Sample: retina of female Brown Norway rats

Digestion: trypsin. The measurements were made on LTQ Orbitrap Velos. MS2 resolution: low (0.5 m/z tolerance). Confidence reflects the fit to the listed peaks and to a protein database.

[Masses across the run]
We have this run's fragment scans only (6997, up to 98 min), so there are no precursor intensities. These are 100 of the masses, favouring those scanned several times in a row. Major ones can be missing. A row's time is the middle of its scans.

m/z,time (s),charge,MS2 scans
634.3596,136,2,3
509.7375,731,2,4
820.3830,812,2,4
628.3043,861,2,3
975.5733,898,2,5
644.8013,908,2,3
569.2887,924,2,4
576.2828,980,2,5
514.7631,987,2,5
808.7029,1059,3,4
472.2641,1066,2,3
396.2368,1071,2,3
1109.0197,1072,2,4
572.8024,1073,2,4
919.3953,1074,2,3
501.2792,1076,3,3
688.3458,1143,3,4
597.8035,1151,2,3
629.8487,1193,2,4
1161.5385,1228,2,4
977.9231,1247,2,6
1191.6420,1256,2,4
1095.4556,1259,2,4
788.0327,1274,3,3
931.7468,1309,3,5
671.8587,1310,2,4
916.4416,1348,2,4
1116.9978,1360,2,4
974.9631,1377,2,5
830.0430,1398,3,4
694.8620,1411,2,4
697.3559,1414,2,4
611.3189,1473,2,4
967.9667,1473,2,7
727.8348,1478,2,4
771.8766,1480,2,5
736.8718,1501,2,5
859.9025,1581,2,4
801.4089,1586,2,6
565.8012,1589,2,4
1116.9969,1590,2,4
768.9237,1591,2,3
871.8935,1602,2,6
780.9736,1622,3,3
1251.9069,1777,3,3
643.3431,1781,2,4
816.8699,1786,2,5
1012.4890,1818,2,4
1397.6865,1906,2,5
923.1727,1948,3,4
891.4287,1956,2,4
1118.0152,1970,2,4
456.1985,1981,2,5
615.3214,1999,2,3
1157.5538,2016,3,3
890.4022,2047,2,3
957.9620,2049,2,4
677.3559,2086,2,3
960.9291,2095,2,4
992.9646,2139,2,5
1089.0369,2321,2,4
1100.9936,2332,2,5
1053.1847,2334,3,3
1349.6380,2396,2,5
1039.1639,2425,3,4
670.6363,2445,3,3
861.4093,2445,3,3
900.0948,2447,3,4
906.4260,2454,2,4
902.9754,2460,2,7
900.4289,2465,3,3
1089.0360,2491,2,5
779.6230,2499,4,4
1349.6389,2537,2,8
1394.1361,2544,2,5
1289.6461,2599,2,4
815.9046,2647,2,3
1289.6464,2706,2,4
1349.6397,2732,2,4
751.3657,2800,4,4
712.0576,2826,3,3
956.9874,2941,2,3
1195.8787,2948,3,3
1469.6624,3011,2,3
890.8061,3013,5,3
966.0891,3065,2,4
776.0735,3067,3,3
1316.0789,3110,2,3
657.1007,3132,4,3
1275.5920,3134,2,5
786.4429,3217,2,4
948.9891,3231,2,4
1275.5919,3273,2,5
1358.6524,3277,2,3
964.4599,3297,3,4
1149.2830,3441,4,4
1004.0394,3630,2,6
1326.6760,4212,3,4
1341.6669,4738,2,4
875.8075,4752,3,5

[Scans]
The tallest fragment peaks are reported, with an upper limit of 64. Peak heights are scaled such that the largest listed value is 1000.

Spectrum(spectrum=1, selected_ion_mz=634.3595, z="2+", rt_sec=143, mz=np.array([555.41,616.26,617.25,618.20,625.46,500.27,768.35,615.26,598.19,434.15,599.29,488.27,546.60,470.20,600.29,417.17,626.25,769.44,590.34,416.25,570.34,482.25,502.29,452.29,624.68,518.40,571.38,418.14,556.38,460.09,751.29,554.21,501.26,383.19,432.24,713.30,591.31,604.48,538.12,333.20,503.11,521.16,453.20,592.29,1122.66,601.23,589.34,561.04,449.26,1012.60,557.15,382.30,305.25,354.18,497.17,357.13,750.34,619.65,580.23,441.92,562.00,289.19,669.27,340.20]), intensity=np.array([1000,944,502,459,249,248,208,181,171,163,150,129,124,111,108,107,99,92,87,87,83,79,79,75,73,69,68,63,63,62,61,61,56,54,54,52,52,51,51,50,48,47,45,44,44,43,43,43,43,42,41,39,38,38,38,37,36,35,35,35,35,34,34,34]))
Fragment ions:
500.27 y4+
1012.60 y10+
555.41 y11++
669.27 b8+
768.35 b9+
482.25 y4-H2O+
750.34 b9-H2O+
751.29 b9-NH3+
625.46 precursor-H2O++
501.26 y4+ isotope
769.44 b9+ isotope
Match: SAPGGGNKVPQKK (confidence 99%)
Protein: Nucleophosmin (Npm1, P13084)

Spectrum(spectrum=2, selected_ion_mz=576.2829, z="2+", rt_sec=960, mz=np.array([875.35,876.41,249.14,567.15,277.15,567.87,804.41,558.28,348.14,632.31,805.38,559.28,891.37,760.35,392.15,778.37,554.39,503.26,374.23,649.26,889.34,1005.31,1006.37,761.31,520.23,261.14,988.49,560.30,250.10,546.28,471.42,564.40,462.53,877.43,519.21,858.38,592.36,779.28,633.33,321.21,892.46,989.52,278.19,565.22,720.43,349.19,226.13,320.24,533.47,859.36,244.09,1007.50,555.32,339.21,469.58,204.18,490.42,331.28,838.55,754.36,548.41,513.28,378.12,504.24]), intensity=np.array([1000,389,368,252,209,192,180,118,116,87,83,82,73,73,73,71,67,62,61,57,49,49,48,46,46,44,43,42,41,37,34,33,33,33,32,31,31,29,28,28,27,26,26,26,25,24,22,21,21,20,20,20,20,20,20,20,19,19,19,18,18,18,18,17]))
Fragment ions:
261.14 y2+
632.31 y5+
875.35 y7+
277.15 b2+
392.15 b3+
520.23 b4+
649.26 b5+
778.37 b6+
891.37 b7+
244.09 y2-NH3+
858.38 y7-NH3+
249.14 a2+
567.15 precursor-H2O++
633.33 y5+ isotope
779.28 b6+ isotope
859.36 y7-NH3+ isotope
876.41 y7+ isotope
892.46 b7+ isotope
Match: YIDQEELNK (confidence 99%)
Protein: Heat shock protein HSP 90-alpha (Hsp90aa1, P82995) (or a close relative)

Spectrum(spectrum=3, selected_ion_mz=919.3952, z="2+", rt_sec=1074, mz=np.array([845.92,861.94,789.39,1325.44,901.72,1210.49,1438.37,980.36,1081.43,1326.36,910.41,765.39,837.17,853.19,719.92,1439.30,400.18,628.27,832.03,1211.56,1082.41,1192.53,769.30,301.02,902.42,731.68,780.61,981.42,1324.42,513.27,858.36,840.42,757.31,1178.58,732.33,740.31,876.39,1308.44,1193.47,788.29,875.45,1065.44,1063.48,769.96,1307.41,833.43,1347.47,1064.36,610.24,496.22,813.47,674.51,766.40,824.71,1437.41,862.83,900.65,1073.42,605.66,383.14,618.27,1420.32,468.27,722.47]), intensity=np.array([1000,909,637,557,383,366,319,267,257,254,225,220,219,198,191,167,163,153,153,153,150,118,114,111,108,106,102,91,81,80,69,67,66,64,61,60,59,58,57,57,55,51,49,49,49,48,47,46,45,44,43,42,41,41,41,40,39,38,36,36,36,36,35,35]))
Fragment ions:
765.39 y6+
980.36 y8+
1081.43 y9+
1210.49 y10+
1325.44 y11+
719.92 y12++
769.30 y13++
833.43 y14++
861.94 y15++
301.02 b3+
400.18 b4+
513.27 b5+
757.31 b7+
858.36 b8+
1073.42 b10+
1347.47 b12+
789.39 b14++
845.92 b15++
875.45 y7-H2O+
876.39 y7-NH3+
1063.48 y9-H2O+
1307.41 y11-H2O+
1308.44 y11-NH3+
383.14 b4-NH3+
496.22 b5-NH3+
740.31 b7-NH3+
840.42 b8-H2O+
1192.53 b11-H2O+
628.27 y5+ or b6+
910.41 precursor-H2O++
766.40 y6+ isotope
981.42 y8+ isotope
1082.41 y9+ isotope
1211.56 y10+ isotope
1326.36 y11+ isotope
Match: DGQVIN(deam)ETSQHHDDLE (confidence 40%) or something else (confidence 60%)
Protein: Vimentin (Vim, P31000), if the peptide is right

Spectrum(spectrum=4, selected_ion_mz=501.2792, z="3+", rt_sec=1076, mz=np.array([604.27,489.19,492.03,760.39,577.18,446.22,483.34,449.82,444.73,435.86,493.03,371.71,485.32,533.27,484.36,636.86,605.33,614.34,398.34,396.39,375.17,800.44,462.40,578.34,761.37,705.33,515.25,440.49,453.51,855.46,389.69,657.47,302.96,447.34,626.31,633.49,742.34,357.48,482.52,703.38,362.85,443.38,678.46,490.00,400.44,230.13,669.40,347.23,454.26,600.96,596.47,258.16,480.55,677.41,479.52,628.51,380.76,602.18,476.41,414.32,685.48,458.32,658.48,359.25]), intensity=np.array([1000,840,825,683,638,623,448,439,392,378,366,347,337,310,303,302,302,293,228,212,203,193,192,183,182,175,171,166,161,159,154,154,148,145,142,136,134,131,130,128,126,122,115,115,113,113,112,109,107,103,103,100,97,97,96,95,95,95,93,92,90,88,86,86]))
Fragment ions:
347.23 y3+
446.22 y4+
533.27 y5+
604.27 y6+
703.38 y7+
760.39 y8+
380.76 y8++
444.73 y9++
636.86 y13++
230.13 b2+
359.25 b3+
515.25 b5+
614.34 b6+
742.34 b7+
371.71 b7++
400.44 b8++
449.82 b9++
485.32 b10++
678.46 b14++
258.16 y2-H2O+ or b5++
447.34 y4+ isotope
605.33 y6+ isotope
761.37 y8+ isotope
Match: TKEGVVQGVASVAEK (confidence 99%)
Protein: Beta-synuclein (Sncb, Q63754)

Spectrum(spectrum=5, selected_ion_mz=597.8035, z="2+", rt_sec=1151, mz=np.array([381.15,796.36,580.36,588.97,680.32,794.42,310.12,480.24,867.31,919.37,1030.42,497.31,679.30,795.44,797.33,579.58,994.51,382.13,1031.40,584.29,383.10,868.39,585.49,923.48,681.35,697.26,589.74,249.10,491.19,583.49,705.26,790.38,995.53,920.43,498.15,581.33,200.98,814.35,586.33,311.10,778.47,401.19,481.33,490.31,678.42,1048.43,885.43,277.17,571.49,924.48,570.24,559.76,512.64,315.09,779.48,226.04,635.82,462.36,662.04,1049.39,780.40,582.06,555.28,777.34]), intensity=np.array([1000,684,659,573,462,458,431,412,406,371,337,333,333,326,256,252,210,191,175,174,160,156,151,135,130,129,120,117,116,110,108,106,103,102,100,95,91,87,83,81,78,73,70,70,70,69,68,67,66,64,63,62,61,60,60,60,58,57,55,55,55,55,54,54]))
Fragment ions:
310.12 y2+
381.15 y3+
480.24 y4+
680.32 y6+
794.42 y7+
923.48 y8+
994.51 y9+
200.98 b2+
401.19 b4+
814.35 b8+
885.43 b9+
1048.43 b10+
777.34 y7-NH3+
584.29 b6-H2O+
697.26 b7-H2O+
796.36 b8-H2O+
1030.42 b10-H2O+
588.97 precursor-H2O++
382.13 y3+ isotope
481.33 y4+ isotope
681.35 y6+ isotope
924.48 y8+ isotope
995.53 y9+ isotope
1049.39 b10+ isotope
Match: EAAENSLVAYK (confidence 99%)
Protein: 14-3-3 protein epsilon (Ywhae, P62260)

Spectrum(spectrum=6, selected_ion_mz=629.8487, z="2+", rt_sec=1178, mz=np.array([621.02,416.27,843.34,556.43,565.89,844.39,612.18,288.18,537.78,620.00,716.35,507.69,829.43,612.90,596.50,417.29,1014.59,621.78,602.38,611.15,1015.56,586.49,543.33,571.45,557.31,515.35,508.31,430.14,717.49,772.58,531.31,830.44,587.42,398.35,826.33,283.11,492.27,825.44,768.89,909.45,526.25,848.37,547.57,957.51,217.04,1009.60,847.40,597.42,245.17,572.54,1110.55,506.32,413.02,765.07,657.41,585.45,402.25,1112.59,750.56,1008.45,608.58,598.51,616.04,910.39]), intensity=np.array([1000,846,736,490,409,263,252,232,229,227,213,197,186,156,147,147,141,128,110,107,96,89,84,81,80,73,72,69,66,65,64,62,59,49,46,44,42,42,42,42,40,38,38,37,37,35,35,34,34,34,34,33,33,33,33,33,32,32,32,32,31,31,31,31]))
Fragment ions:
416.27 y3+
531.31 y4+
602.38 y5+
716.35 y6+
829.43 y7+
957.51 y8+
1014.59 y9+
507.69 y9++
556.43 y10++
245.17 b2+
430.14 b4+
543.33 b5+
657.41 b6+
843.34 b8+
1112.59 b10+
398.35 y3-H2O+
526.25 b5-NH3+
825.44 b8-H2O+
826.33 b8-NH3+
217.04 a2+
402.25 a4+
621.02 precursor-H2O++
417.29 y3+ isotope
717.49 y6+ isotope
830.44 y7+ isotope
844.39 b8+ isotope
1015.56 y9+ isotope
Match: FPGQLNADLRK (confidence 99%)
Protein: Tubulin beta-5 chain (Tubb5, P69897) (or a close relative)

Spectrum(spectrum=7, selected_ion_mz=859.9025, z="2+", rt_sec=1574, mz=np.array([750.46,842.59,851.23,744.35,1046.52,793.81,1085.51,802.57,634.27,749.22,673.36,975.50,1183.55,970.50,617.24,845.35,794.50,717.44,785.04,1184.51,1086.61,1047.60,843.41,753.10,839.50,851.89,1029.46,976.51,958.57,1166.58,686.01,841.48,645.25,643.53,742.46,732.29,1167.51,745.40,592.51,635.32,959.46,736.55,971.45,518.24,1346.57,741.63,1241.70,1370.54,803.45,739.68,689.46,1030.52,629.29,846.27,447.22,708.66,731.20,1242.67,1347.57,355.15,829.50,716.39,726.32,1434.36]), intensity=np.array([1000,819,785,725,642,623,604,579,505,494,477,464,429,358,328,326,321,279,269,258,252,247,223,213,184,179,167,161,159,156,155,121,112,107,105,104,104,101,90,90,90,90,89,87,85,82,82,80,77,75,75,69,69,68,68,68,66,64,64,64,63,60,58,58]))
Fragment ions:
634.27 y5+
749.22 y6+
975.50 y8+
1046.52 y9+
1183.55 y10+
592.51 y10++
1346.57 y11+
717.44 y12++
753.10 y13++
802.57 y14++
673.36 b6+
744.35 b7+
970.50 b9+
1085.51 b10+
1241.70 b11+
1370.54 b12+
686.01 b12++
750.46 b13++
617.24 y5-NH3+
731.20 y6-H2O+
732.29 y6-NH3+
845.35 y7-NH3+
1029.46 y9-NH3+
1166.58 y10-NH3+
355.15 b4-H2O+
518.24 b5-H2O+
726.32 b7-H2O+
839.50 b8-H2O+
645.25 a6+
716.39 a7+
829.50 a8+
851.23 precursor-H2O++
851.89 precursor-NH3++
635.32 y5+ isotope
745.40 b7+ isotope
846.27 y7-NH3+ isotope
971.45 b9+ isotope
976.51 y8+ isotope
1030.52 y9-NH3+ isotope
1047.60 y9+ isotope
1086.61 b10+ isotope
1167.51 y10-NH3+ isotope
1184.51 y10+ isotope
1242.67 b11+ isotope
1347.57 y11+ isotope
Match: DVASYHALLDREESN (confidence 99%)
Protein: Phakinin (Bfsp2, D3ZER2)

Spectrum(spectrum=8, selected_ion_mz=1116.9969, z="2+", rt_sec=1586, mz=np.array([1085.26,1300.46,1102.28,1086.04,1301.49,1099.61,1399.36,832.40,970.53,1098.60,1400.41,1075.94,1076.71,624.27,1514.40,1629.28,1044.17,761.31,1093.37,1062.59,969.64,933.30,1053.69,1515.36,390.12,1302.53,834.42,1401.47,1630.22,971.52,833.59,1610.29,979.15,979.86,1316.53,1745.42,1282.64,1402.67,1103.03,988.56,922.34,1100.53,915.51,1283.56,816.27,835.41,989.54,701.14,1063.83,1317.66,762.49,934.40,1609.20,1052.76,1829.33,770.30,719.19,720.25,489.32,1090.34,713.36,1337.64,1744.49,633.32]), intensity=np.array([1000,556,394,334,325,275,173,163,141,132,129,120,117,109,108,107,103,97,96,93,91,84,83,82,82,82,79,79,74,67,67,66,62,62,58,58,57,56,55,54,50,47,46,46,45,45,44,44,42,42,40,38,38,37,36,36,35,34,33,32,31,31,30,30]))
Fragment ions:
624.27 y5+
761.31 y6+
832.40 y7+
1300.46 y11+
1399.36 y12+
1514.40 y13+
1744.49 y15+
922.34 y16++
390.12 b3+
489.32 b4+
719.19 b6+
834.42 b7+
933.30 b8+
1282.64 y11-H2O+
701.14 b6-H2O+
816.27 b7-H2O+
1099.61 y9-NH3+ or b10-H2O+
762.49 y6+ isotope
833.59 y7+ isotope
835.41 b7+ isotope
934.40 b8+ isotope
1301.49 y11+ isotope
1400.41 y12+ isotope
1515.36 y13+ isotope
Match: M(ox)EIVDDDVPSFHAHGYQEK (confidence 99%)
Protein: Beta-crystallin B2 (Crybb2, P62697)

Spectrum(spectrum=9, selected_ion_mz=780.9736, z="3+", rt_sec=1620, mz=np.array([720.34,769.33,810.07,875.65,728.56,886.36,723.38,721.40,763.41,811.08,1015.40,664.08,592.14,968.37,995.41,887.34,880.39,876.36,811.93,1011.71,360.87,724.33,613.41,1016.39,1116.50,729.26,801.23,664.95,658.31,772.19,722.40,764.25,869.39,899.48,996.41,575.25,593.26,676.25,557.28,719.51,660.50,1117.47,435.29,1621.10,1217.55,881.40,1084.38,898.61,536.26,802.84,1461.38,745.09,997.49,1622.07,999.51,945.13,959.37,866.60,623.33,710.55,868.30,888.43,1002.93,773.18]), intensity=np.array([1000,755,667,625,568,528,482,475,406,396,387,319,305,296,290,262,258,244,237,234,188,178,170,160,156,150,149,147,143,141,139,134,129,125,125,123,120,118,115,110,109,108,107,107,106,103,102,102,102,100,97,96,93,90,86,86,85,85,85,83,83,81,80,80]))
Fragment ions:
435.29 y3+
536.26 y4+
623.33 y5+
720.34 y6+
360.87 y6++
880.39 y7+
995.41 y8+
613.41 y10++
664.08 y11++
728.56 y12++
810.07 y13++
875.65 y14++
968.37 y16++
1011.71 y17++
592.14 b6+
723.38 b7+
886.36 b8+
1015.40 b9+
1116.50 b10+
1217.55 b11+
1084.38 b19++
575.25 b6-NH3+
868.30 b8-H2O+
869.39 b8-NH3+
593.26 b6+ isotope
721.40 y6+ isotope
724.33 b7+ isotope
881.40 y7+ isotope
887.34 b8+ isotope
996.41 y8+ isotope
1016.39 b9+ isotope
1117.47 b10+ isotope
Match: GDFSGQMYETTEDC(cam)PSTMER (confidence 99%)
Protein: Gamma-crystallin S (Crygs, P0C5E9)

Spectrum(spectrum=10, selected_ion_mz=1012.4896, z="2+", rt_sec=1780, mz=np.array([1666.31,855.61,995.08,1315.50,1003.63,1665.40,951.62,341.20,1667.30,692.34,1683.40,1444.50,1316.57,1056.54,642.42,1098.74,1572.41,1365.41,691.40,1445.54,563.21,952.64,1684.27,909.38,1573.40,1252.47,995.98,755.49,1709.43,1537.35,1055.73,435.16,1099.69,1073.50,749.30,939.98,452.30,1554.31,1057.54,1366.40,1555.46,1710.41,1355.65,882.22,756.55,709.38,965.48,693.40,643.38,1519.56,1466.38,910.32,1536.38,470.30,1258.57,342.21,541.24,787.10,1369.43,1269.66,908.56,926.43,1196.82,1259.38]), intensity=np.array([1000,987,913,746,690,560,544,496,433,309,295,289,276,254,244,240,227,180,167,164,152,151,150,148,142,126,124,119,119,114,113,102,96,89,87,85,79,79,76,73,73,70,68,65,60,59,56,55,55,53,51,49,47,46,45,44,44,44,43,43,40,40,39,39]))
Fragment ions:
341.20 y3+
470.30 y4+
541.24 y5+
642.42 y6+
755.49 y7+
951.62 y9+
1098.74 y10+
1258.57 y11+
1315.50 y12+
1444.50 y13+
1572.41 y14+
787.10 y14++
855.61 y15++
709.38 b5+
926.43 b7+
1073.50 b8+
1269.66 b10+
435.16 b3-NH3+
563.21 b4-NH3+
691.40 b5-H2O+
749.30 b6-NH3+
909.38 b7-NH3+
1252.47 b10-NH3+
1365.41 b11-NH3+
1466.38 b12-NH3+
1003.63 precursor-H2O++
643.38 y6+ isotope
756.55 y7+ isotope
910.32 b7-NH3+ isotope
952.64 y9+ isotope
1099.69 y10+ isotope
1259.38 y11+ isotope
1316.57 y12+ isotope
1366.40 b11-NH3+ isotope
1445.54 y13+ isotope
1573.40 y14+ isotope
Match: QWHQEGC(cam)FPVLTAEPPK (confidence 99%)
Protein: Beta-crystallin B1 (Crybb1, P02523)

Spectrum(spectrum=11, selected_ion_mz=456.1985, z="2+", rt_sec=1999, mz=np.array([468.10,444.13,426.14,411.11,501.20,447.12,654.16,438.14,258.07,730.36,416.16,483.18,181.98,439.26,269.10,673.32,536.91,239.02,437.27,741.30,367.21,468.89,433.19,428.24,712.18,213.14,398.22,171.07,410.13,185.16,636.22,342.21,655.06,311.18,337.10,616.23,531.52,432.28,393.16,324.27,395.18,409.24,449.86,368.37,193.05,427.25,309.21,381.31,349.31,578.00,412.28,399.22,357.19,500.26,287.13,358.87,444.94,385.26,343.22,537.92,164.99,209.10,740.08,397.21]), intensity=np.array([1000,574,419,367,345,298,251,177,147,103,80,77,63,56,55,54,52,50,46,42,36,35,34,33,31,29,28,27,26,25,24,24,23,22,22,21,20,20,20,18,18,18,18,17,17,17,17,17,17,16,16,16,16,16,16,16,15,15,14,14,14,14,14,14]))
Fragment ions:
181.98 y1+
239.02 y2+
411.11 y4+
468.10 y5+
654.16 y6+
741.30 y7+
171.07 b2+
258.07 b3+
444.13 b4+
501.20 b5+
616.23 b6+
673.32 b7+
730.36 b8+
636.22 y6-H2O+
426.14 b4-H2O+
483.18 b5-H2O+
712.18 b8-H2O+
416.16 a4+
447.12 precursor-H2O++
412.28 y4+ isotope
427.25 b4-H2O+ isotope
444.94 b4+ isotope
655.06 y6+ isotope
Match: GLSWGDGGY (confidence 99%)
Protein: Grifin (Grifin, O88644)

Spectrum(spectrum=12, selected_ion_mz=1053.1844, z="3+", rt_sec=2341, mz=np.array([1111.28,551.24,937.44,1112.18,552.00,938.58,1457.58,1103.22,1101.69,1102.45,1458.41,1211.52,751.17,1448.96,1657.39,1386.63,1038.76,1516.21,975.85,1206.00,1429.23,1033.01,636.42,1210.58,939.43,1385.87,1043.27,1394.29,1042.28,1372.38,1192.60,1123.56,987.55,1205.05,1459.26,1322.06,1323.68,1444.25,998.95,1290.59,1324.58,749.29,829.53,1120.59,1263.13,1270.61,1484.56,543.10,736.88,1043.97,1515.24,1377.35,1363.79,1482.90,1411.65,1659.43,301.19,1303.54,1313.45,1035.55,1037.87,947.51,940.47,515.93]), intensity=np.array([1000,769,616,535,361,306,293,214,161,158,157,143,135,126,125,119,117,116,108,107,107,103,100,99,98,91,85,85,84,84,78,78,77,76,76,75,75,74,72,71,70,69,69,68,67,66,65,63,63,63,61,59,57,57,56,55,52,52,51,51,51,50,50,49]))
Fragment ions:
301.19 y3+
636.42 y6+
749.29 y7+
937.44 y9+
1123.56 y11+
1210.58 y12+
1323.68 y13+
829.53 y16++
1101.69 b9+
551.24 b9++
751.17 b13++
1111.28 b20++
1205.05 b22++
1385.87 b25++
1429.23 b26++
1457.58 b27++
1035.55 y10-NH3+
1192.60 y12-H2O+
1211.52 b10-H2O+
1482.90 b13-H2O+
1448.96 b27-H2O++
938.58 y9+ isotope
1324.58 y13+ isotope
Match: RYRLPSNVDQSALSC(cam)SLSADGMLTFSGPK (confidence 90%)
Protein: Alpha-crystallin A chain (Cryaa, P24623)

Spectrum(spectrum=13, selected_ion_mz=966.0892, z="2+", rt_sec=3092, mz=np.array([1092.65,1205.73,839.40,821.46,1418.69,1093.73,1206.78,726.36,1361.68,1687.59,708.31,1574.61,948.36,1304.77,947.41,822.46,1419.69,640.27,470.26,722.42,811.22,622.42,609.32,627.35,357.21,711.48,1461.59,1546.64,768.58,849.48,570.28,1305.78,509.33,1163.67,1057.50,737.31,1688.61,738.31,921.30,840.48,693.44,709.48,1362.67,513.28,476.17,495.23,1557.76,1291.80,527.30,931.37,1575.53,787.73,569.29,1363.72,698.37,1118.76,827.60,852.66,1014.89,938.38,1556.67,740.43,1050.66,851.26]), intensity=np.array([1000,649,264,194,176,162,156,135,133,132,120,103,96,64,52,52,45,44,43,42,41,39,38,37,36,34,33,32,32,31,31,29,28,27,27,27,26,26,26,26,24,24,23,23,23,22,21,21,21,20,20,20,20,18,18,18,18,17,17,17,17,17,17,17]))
Fragment ions:
470.26 y4+
569.29 y5+
640.27 y6+
768.58 y7+
1092.65 y10+
1205.73 y11+
1304.77 y12+
1361.68 y13+
1418.69 y14+
513.28 b5+
570.28 b6+
627.35 b7+
726.36 b8+
839.40 b9+
1163.67 b12+
1291.80 b13+
1362.67 b14+
622.42 y6-H2O+
495.23 b5-H2O+
609.32 b7-H2O+
708.31 b8-H2O+
821.46 b9-H2O+
1557.76 b16-NH3+
698.37 a8+
709.48 b8-H2O+ isotope
840.48 b9+ isotope
1093.73 y10+ isotope
1206.78 y11+ isotope
1305.78 y12+ isotope
1363.72 b14+ isotope
1419.69 y14+ isotope
Match: VTIAQGGVLPNIQAVLLPK (confidence 99%)
Protein: Histone H2A type 1-C (P0C169) (or a close relative)

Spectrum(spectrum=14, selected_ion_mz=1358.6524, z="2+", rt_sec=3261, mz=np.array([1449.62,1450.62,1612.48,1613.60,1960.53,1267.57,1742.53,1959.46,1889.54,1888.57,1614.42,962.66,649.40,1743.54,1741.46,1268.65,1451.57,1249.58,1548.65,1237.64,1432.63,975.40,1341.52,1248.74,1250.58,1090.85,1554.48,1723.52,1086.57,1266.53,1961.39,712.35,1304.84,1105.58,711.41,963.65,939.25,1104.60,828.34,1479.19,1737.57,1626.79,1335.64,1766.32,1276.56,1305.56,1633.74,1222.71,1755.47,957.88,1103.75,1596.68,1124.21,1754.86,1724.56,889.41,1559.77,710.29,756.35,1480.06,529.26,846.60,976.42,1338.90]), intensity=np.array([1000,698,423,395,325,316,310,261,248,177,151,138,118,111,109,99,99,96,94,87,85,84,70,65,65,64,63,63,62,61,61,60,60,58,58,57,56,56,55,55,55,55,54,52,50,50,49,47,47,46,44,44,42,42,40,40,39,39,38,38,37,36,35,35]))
Fragment ions:
649.40 y5+
962.66 y8+
1237.64 y10+
1449.62 y12+
1612.48 y13+
1741.46 y14+
1888.57 y15+
828.34 b8+
975.40 b9+
1104.60 b10+
1267.57 b11+
1626.79 b14+
1754.86 b15+
1335.64 y11-NH3+
1432.63 y12-NH3+
1086.57 b10-H2O+
1249.58 b11-H2O+
1737.57 b15-NH3+
963.65 y8+ isotope
976.42 b9+ isotope
1268.65 b11+ isotope
1450.62 y12+ isotope
1613.60 y13+ isotope
1889.54 y15+ isotope
Match: VEN(deam)GAWVAFEYPDFQGQQFILEK (confidence 70%) or something else (confidence 30%)
Protein: Beta-crystallin A2 (Cryba2, F7ET28), if the peptide is right

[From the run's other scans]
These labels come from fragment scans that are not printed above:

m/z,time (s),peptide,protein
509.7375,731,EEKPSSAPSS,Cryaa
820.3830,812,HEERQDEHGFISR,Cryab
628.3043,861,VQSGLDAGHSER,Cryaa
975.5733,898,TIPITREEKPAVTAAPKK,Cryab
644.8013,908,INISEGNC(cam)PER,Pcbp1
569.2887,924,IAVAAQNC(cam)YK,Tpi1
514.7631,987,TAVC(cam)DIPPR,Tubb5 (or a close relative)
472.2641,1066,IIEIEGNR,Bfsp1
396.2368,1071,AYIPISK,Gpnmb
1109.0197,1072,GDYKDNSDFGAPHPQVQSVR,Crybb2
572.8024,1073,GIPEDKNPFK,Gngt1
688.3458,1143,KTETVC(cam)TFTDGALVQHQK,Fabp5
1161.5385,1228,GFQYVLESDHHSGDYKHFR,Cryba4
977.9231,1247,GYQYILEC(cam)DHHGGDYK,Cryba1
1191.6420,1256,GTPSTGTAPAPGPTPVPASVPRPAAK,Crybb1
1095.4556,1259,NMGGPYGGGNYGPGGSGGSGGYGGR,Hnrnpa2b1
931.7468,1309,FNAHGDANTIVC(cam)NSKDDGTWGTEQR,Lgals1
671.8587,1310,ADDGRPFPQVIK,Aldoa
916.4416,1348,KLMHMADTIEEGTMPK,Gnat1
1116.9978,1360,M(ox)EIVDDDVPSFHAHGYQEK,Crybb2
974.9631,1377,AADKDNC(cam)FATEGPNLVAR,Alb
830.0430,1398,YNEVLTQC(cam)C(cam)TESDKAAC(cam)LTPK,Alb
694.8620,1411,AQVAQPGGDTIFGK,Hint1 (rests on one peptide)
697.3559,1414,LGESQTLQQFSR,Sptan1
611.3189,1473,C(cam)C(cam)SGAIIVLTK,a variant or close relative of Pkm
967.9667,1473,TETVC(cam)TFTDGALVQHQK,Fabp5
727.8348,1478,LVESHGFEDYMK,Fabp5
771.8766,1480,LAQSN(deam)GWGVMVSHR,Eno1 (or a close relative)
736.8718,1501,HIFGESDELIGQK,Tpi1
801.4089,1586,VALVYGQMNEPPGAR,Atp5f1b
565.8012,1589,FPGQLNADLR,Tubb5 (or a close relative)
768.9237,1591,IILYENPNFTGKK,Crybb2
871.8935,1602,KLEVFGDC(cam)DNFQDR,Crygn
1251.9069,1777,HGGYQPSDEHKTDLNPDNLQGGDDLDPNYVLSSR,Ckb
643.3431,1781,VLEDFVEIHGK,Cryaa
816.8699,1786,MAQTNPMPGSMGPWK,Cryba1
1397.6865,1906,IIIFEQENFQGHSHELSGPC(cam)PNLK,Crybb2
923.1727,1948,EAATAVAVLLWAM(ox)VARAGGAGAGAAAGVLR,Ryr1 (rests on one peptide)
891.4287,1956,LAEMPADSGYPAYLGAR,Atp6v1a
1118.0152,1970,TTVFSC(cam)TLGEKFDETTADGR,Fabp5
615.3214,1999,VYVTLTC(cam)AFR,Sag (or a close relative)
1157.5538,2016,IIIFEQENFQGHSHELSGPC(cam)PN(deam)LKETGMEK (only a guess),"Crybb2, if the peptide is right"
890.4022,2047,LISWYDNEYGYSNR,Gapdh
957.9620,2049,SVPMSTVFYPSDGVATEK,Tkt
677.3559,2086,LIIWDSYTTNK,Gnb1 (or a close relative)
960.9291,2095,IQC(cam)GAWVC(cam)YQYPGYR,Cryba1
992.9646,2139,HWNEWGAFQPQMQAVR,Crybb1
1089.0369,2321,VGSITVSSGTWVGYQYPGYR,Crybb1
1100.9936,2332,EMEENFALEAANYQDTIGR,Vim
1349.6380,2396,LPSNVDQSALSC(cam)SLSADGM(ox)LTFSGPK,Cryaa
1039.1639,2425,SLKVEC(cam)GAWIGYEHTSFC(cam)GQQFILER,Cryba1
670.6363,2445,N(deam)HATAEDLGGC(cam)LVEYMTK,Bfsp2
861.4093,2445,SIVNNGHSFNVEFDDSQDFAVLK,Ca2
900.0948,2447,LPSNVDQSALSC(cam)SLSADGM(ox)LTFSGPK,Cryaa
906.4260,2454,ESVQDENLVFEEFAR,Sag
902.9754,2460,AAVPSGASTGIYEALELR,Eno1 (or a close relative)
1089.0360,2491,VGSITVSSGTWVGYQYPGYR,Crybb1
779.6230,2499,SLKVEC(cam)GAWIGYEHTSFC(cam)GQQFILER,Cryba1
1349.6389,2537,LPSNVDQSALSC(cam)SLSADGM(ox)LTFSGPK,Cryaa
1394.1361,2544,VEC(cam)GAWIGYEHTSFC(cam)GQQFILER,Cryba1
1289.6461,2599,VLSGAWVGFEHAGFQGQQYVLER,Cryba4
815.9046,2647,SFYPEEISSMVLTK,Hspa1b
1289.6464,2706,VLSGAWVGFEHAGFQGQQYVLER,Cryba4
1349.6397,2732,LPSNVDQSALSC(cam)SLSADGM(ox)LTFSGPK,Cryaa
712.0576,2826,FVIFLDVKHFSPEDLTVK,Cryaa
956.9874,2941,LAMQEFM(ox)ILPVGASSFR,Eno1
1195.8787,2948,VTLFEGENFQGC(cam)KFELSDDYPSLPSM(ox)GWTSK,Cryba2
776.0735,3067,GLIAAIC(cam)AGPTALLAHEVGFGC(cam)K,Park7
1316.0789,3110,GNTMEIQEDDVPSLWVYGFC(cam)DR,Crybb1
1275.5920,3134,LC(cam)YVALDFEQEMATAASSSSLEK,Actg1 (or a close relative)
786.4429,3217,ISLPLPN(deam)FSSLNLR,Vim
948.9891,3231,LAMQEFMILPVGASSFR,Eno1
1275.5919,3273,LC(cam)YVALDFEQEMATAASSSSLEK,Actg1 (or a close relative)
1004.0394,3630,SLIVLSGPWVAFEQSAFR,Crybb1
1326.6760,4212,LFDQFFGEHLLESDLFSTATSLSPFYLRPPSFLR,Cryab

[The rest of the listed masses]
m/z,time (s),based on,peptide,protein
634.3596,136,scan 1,SAPGGGNKVPQKK,Npm1
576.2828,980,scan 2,YIDQEELNK,Hsp90aa1 (or a close relative)
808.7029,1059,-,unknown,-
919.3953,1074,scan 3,DGQVIN(deam)ETSQHHDDLE (only a guess),"Vim, if the peptide is right"
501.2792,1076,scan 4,TKEGVVQGVASVAEK,Sncb
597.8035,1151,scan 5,EAAENSLVAYK,Ywhae
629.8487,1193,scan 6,FPGQLNADLRK,Tubb5 (or a close relative)
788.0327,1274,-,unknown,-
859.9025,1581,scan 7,DVASYHALLDREESN,Bfsp2
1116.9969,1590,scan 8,M(ox)EIVDDDVPSFHAHGYQEK,Crybb2
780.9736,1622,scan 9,GDFSGQMYETTEDC(cam)PSTMER,Crygs
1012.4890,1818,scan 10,QWHQEGC(cam)FPVLTAEPPK,Crybb1
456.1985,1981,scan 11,GLSWGDGGY,Grifin
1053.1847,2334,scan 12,RYRLPSNVDQSALSC(cam)SLSADGMLTFSGPK,Cryaa
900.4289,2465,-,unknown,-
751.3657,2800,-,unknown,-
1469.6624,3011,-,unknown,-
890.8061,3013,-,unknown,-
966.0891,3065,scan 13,VTIAQGGVLPNIQAVLLPK,Histone H2A type 1-C (P0C169) (or a close relative)
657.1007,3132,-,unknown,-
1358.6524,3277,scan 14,VEN(deam)GAWVAFEYPDFQGQQFILEK (uncertain),"Cryba2, if the peptide is right"
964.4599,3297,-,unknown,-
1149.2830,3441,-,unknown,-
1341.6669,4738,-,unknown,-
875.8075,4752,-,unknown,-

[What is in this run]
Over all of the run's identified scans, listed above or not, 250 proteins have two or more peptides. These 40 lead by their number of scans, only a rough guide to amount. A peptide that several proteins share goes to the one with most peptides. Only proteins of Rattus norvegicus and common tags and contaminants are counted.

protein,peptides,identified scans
"Alpha-crystallin A chain (Cryaa, P24623)",29,435
"Beta-crystallin B2 (Crybb2, P62697)",33,293
"Beta-crystallin A4 (Cryba4, P56374)",16,212
"Alpha-crystallin B chain (Cryab, P23928)",21,211
"Beta-crystallin A3 (Cryba1, P14881)",20,139
"Vimentin (Vim, P31000)",43,107
"Beta-crystallin B1 (Crybb1, P02523)",27,105
"Beta-crystallin A2 (Cryba2, F7ET28)",13,96
"Actin, cytoplasmic 2 (Actg1, P63259) (or a close relative)",23,92
"S-arrestin (Sag, P15887)",31,89
"Alpha-enolase (Eno1, P04764)",25,82
"Glyceraldehyde-3-phosphate dehydrogenase (Gapdh, P04797)",20,80
"Tubulin beta-5 chain (Tubb5, P69897)",29,77
"Albumin (Alb, P02770)",33,70
"Beta-crystallin B3 (Crybb3, P02524)",20,69
"Fatty acid-binding protein 5 (Fabp5, P55053)",16,61
"Spectrin alpha chain, non-erythrocytic 1 (Sptan1, P16086)",38,57
"Phosphoglycerate kinase 1 (Pgk1, P16617)",25,55
"Pyruvate kinase PKM (Pkm, P11980)",27,50
"Tubulin alpha-1A chain (Tuba1a, P68370) (or a close relative)",23,48
"Guanine nucleotide-binding protein G(I)/G(S)/G(T) subunit beta-1 (Gnb1, P54311)",16,45
"Clathrin heavy chain 1 (Cltc, P11442)",30,44
"Gamma-crystallin S (Crygs, P0C5E9)",11,44
"Phakinin (Bfsp2, D3ZER2)",22,43
"G protein subunit alpha transducin 1 (Gnat1, D3ZSS5)",15,43
"Filensin (Bfsp1, Q02435)",17,37
"Glutamine synthetase (Glul, P09606)",18,36
"Lengsin (Lgsn, Q7TT51)",22,35
"Heat shock cognate 71 kDa protein (Hspa8, P63018)",19,34
"Spectrin beta chain (Sptbn1, A6JQC5)",26,33
"Fructose-bisphosphate aldolase A (Aldoa, P05065)",18,33
"Creatine kinase B-type (Ckb, P07335)",14,32
"Heat shock protein HSP 90-alpha (Hsp90aa1, P82995)",17,30
"Retinol-binding protein 3 (Rbp3, G3V8Q4)",20,29
"ATP synthase F(1) complex catalytic subunit beta, mitochondrial (Atp5f1b, P10719)",15,28
"Heterogeneous nuclear ribonucleoproteins A2/B1 (Hnrnpa2b1, A7VJC2)",15,27
"Triosephosphate isomerase (Tpi1, P48500)",12,25
"14-3-3 protein zeta/delta (Ywhaz, P63102)",14,23
"Transketolase (Tkt, P50137)",13,23
"Peptidyl-prolyl cis-trans isomerase A (Ppia, P10111)",11,23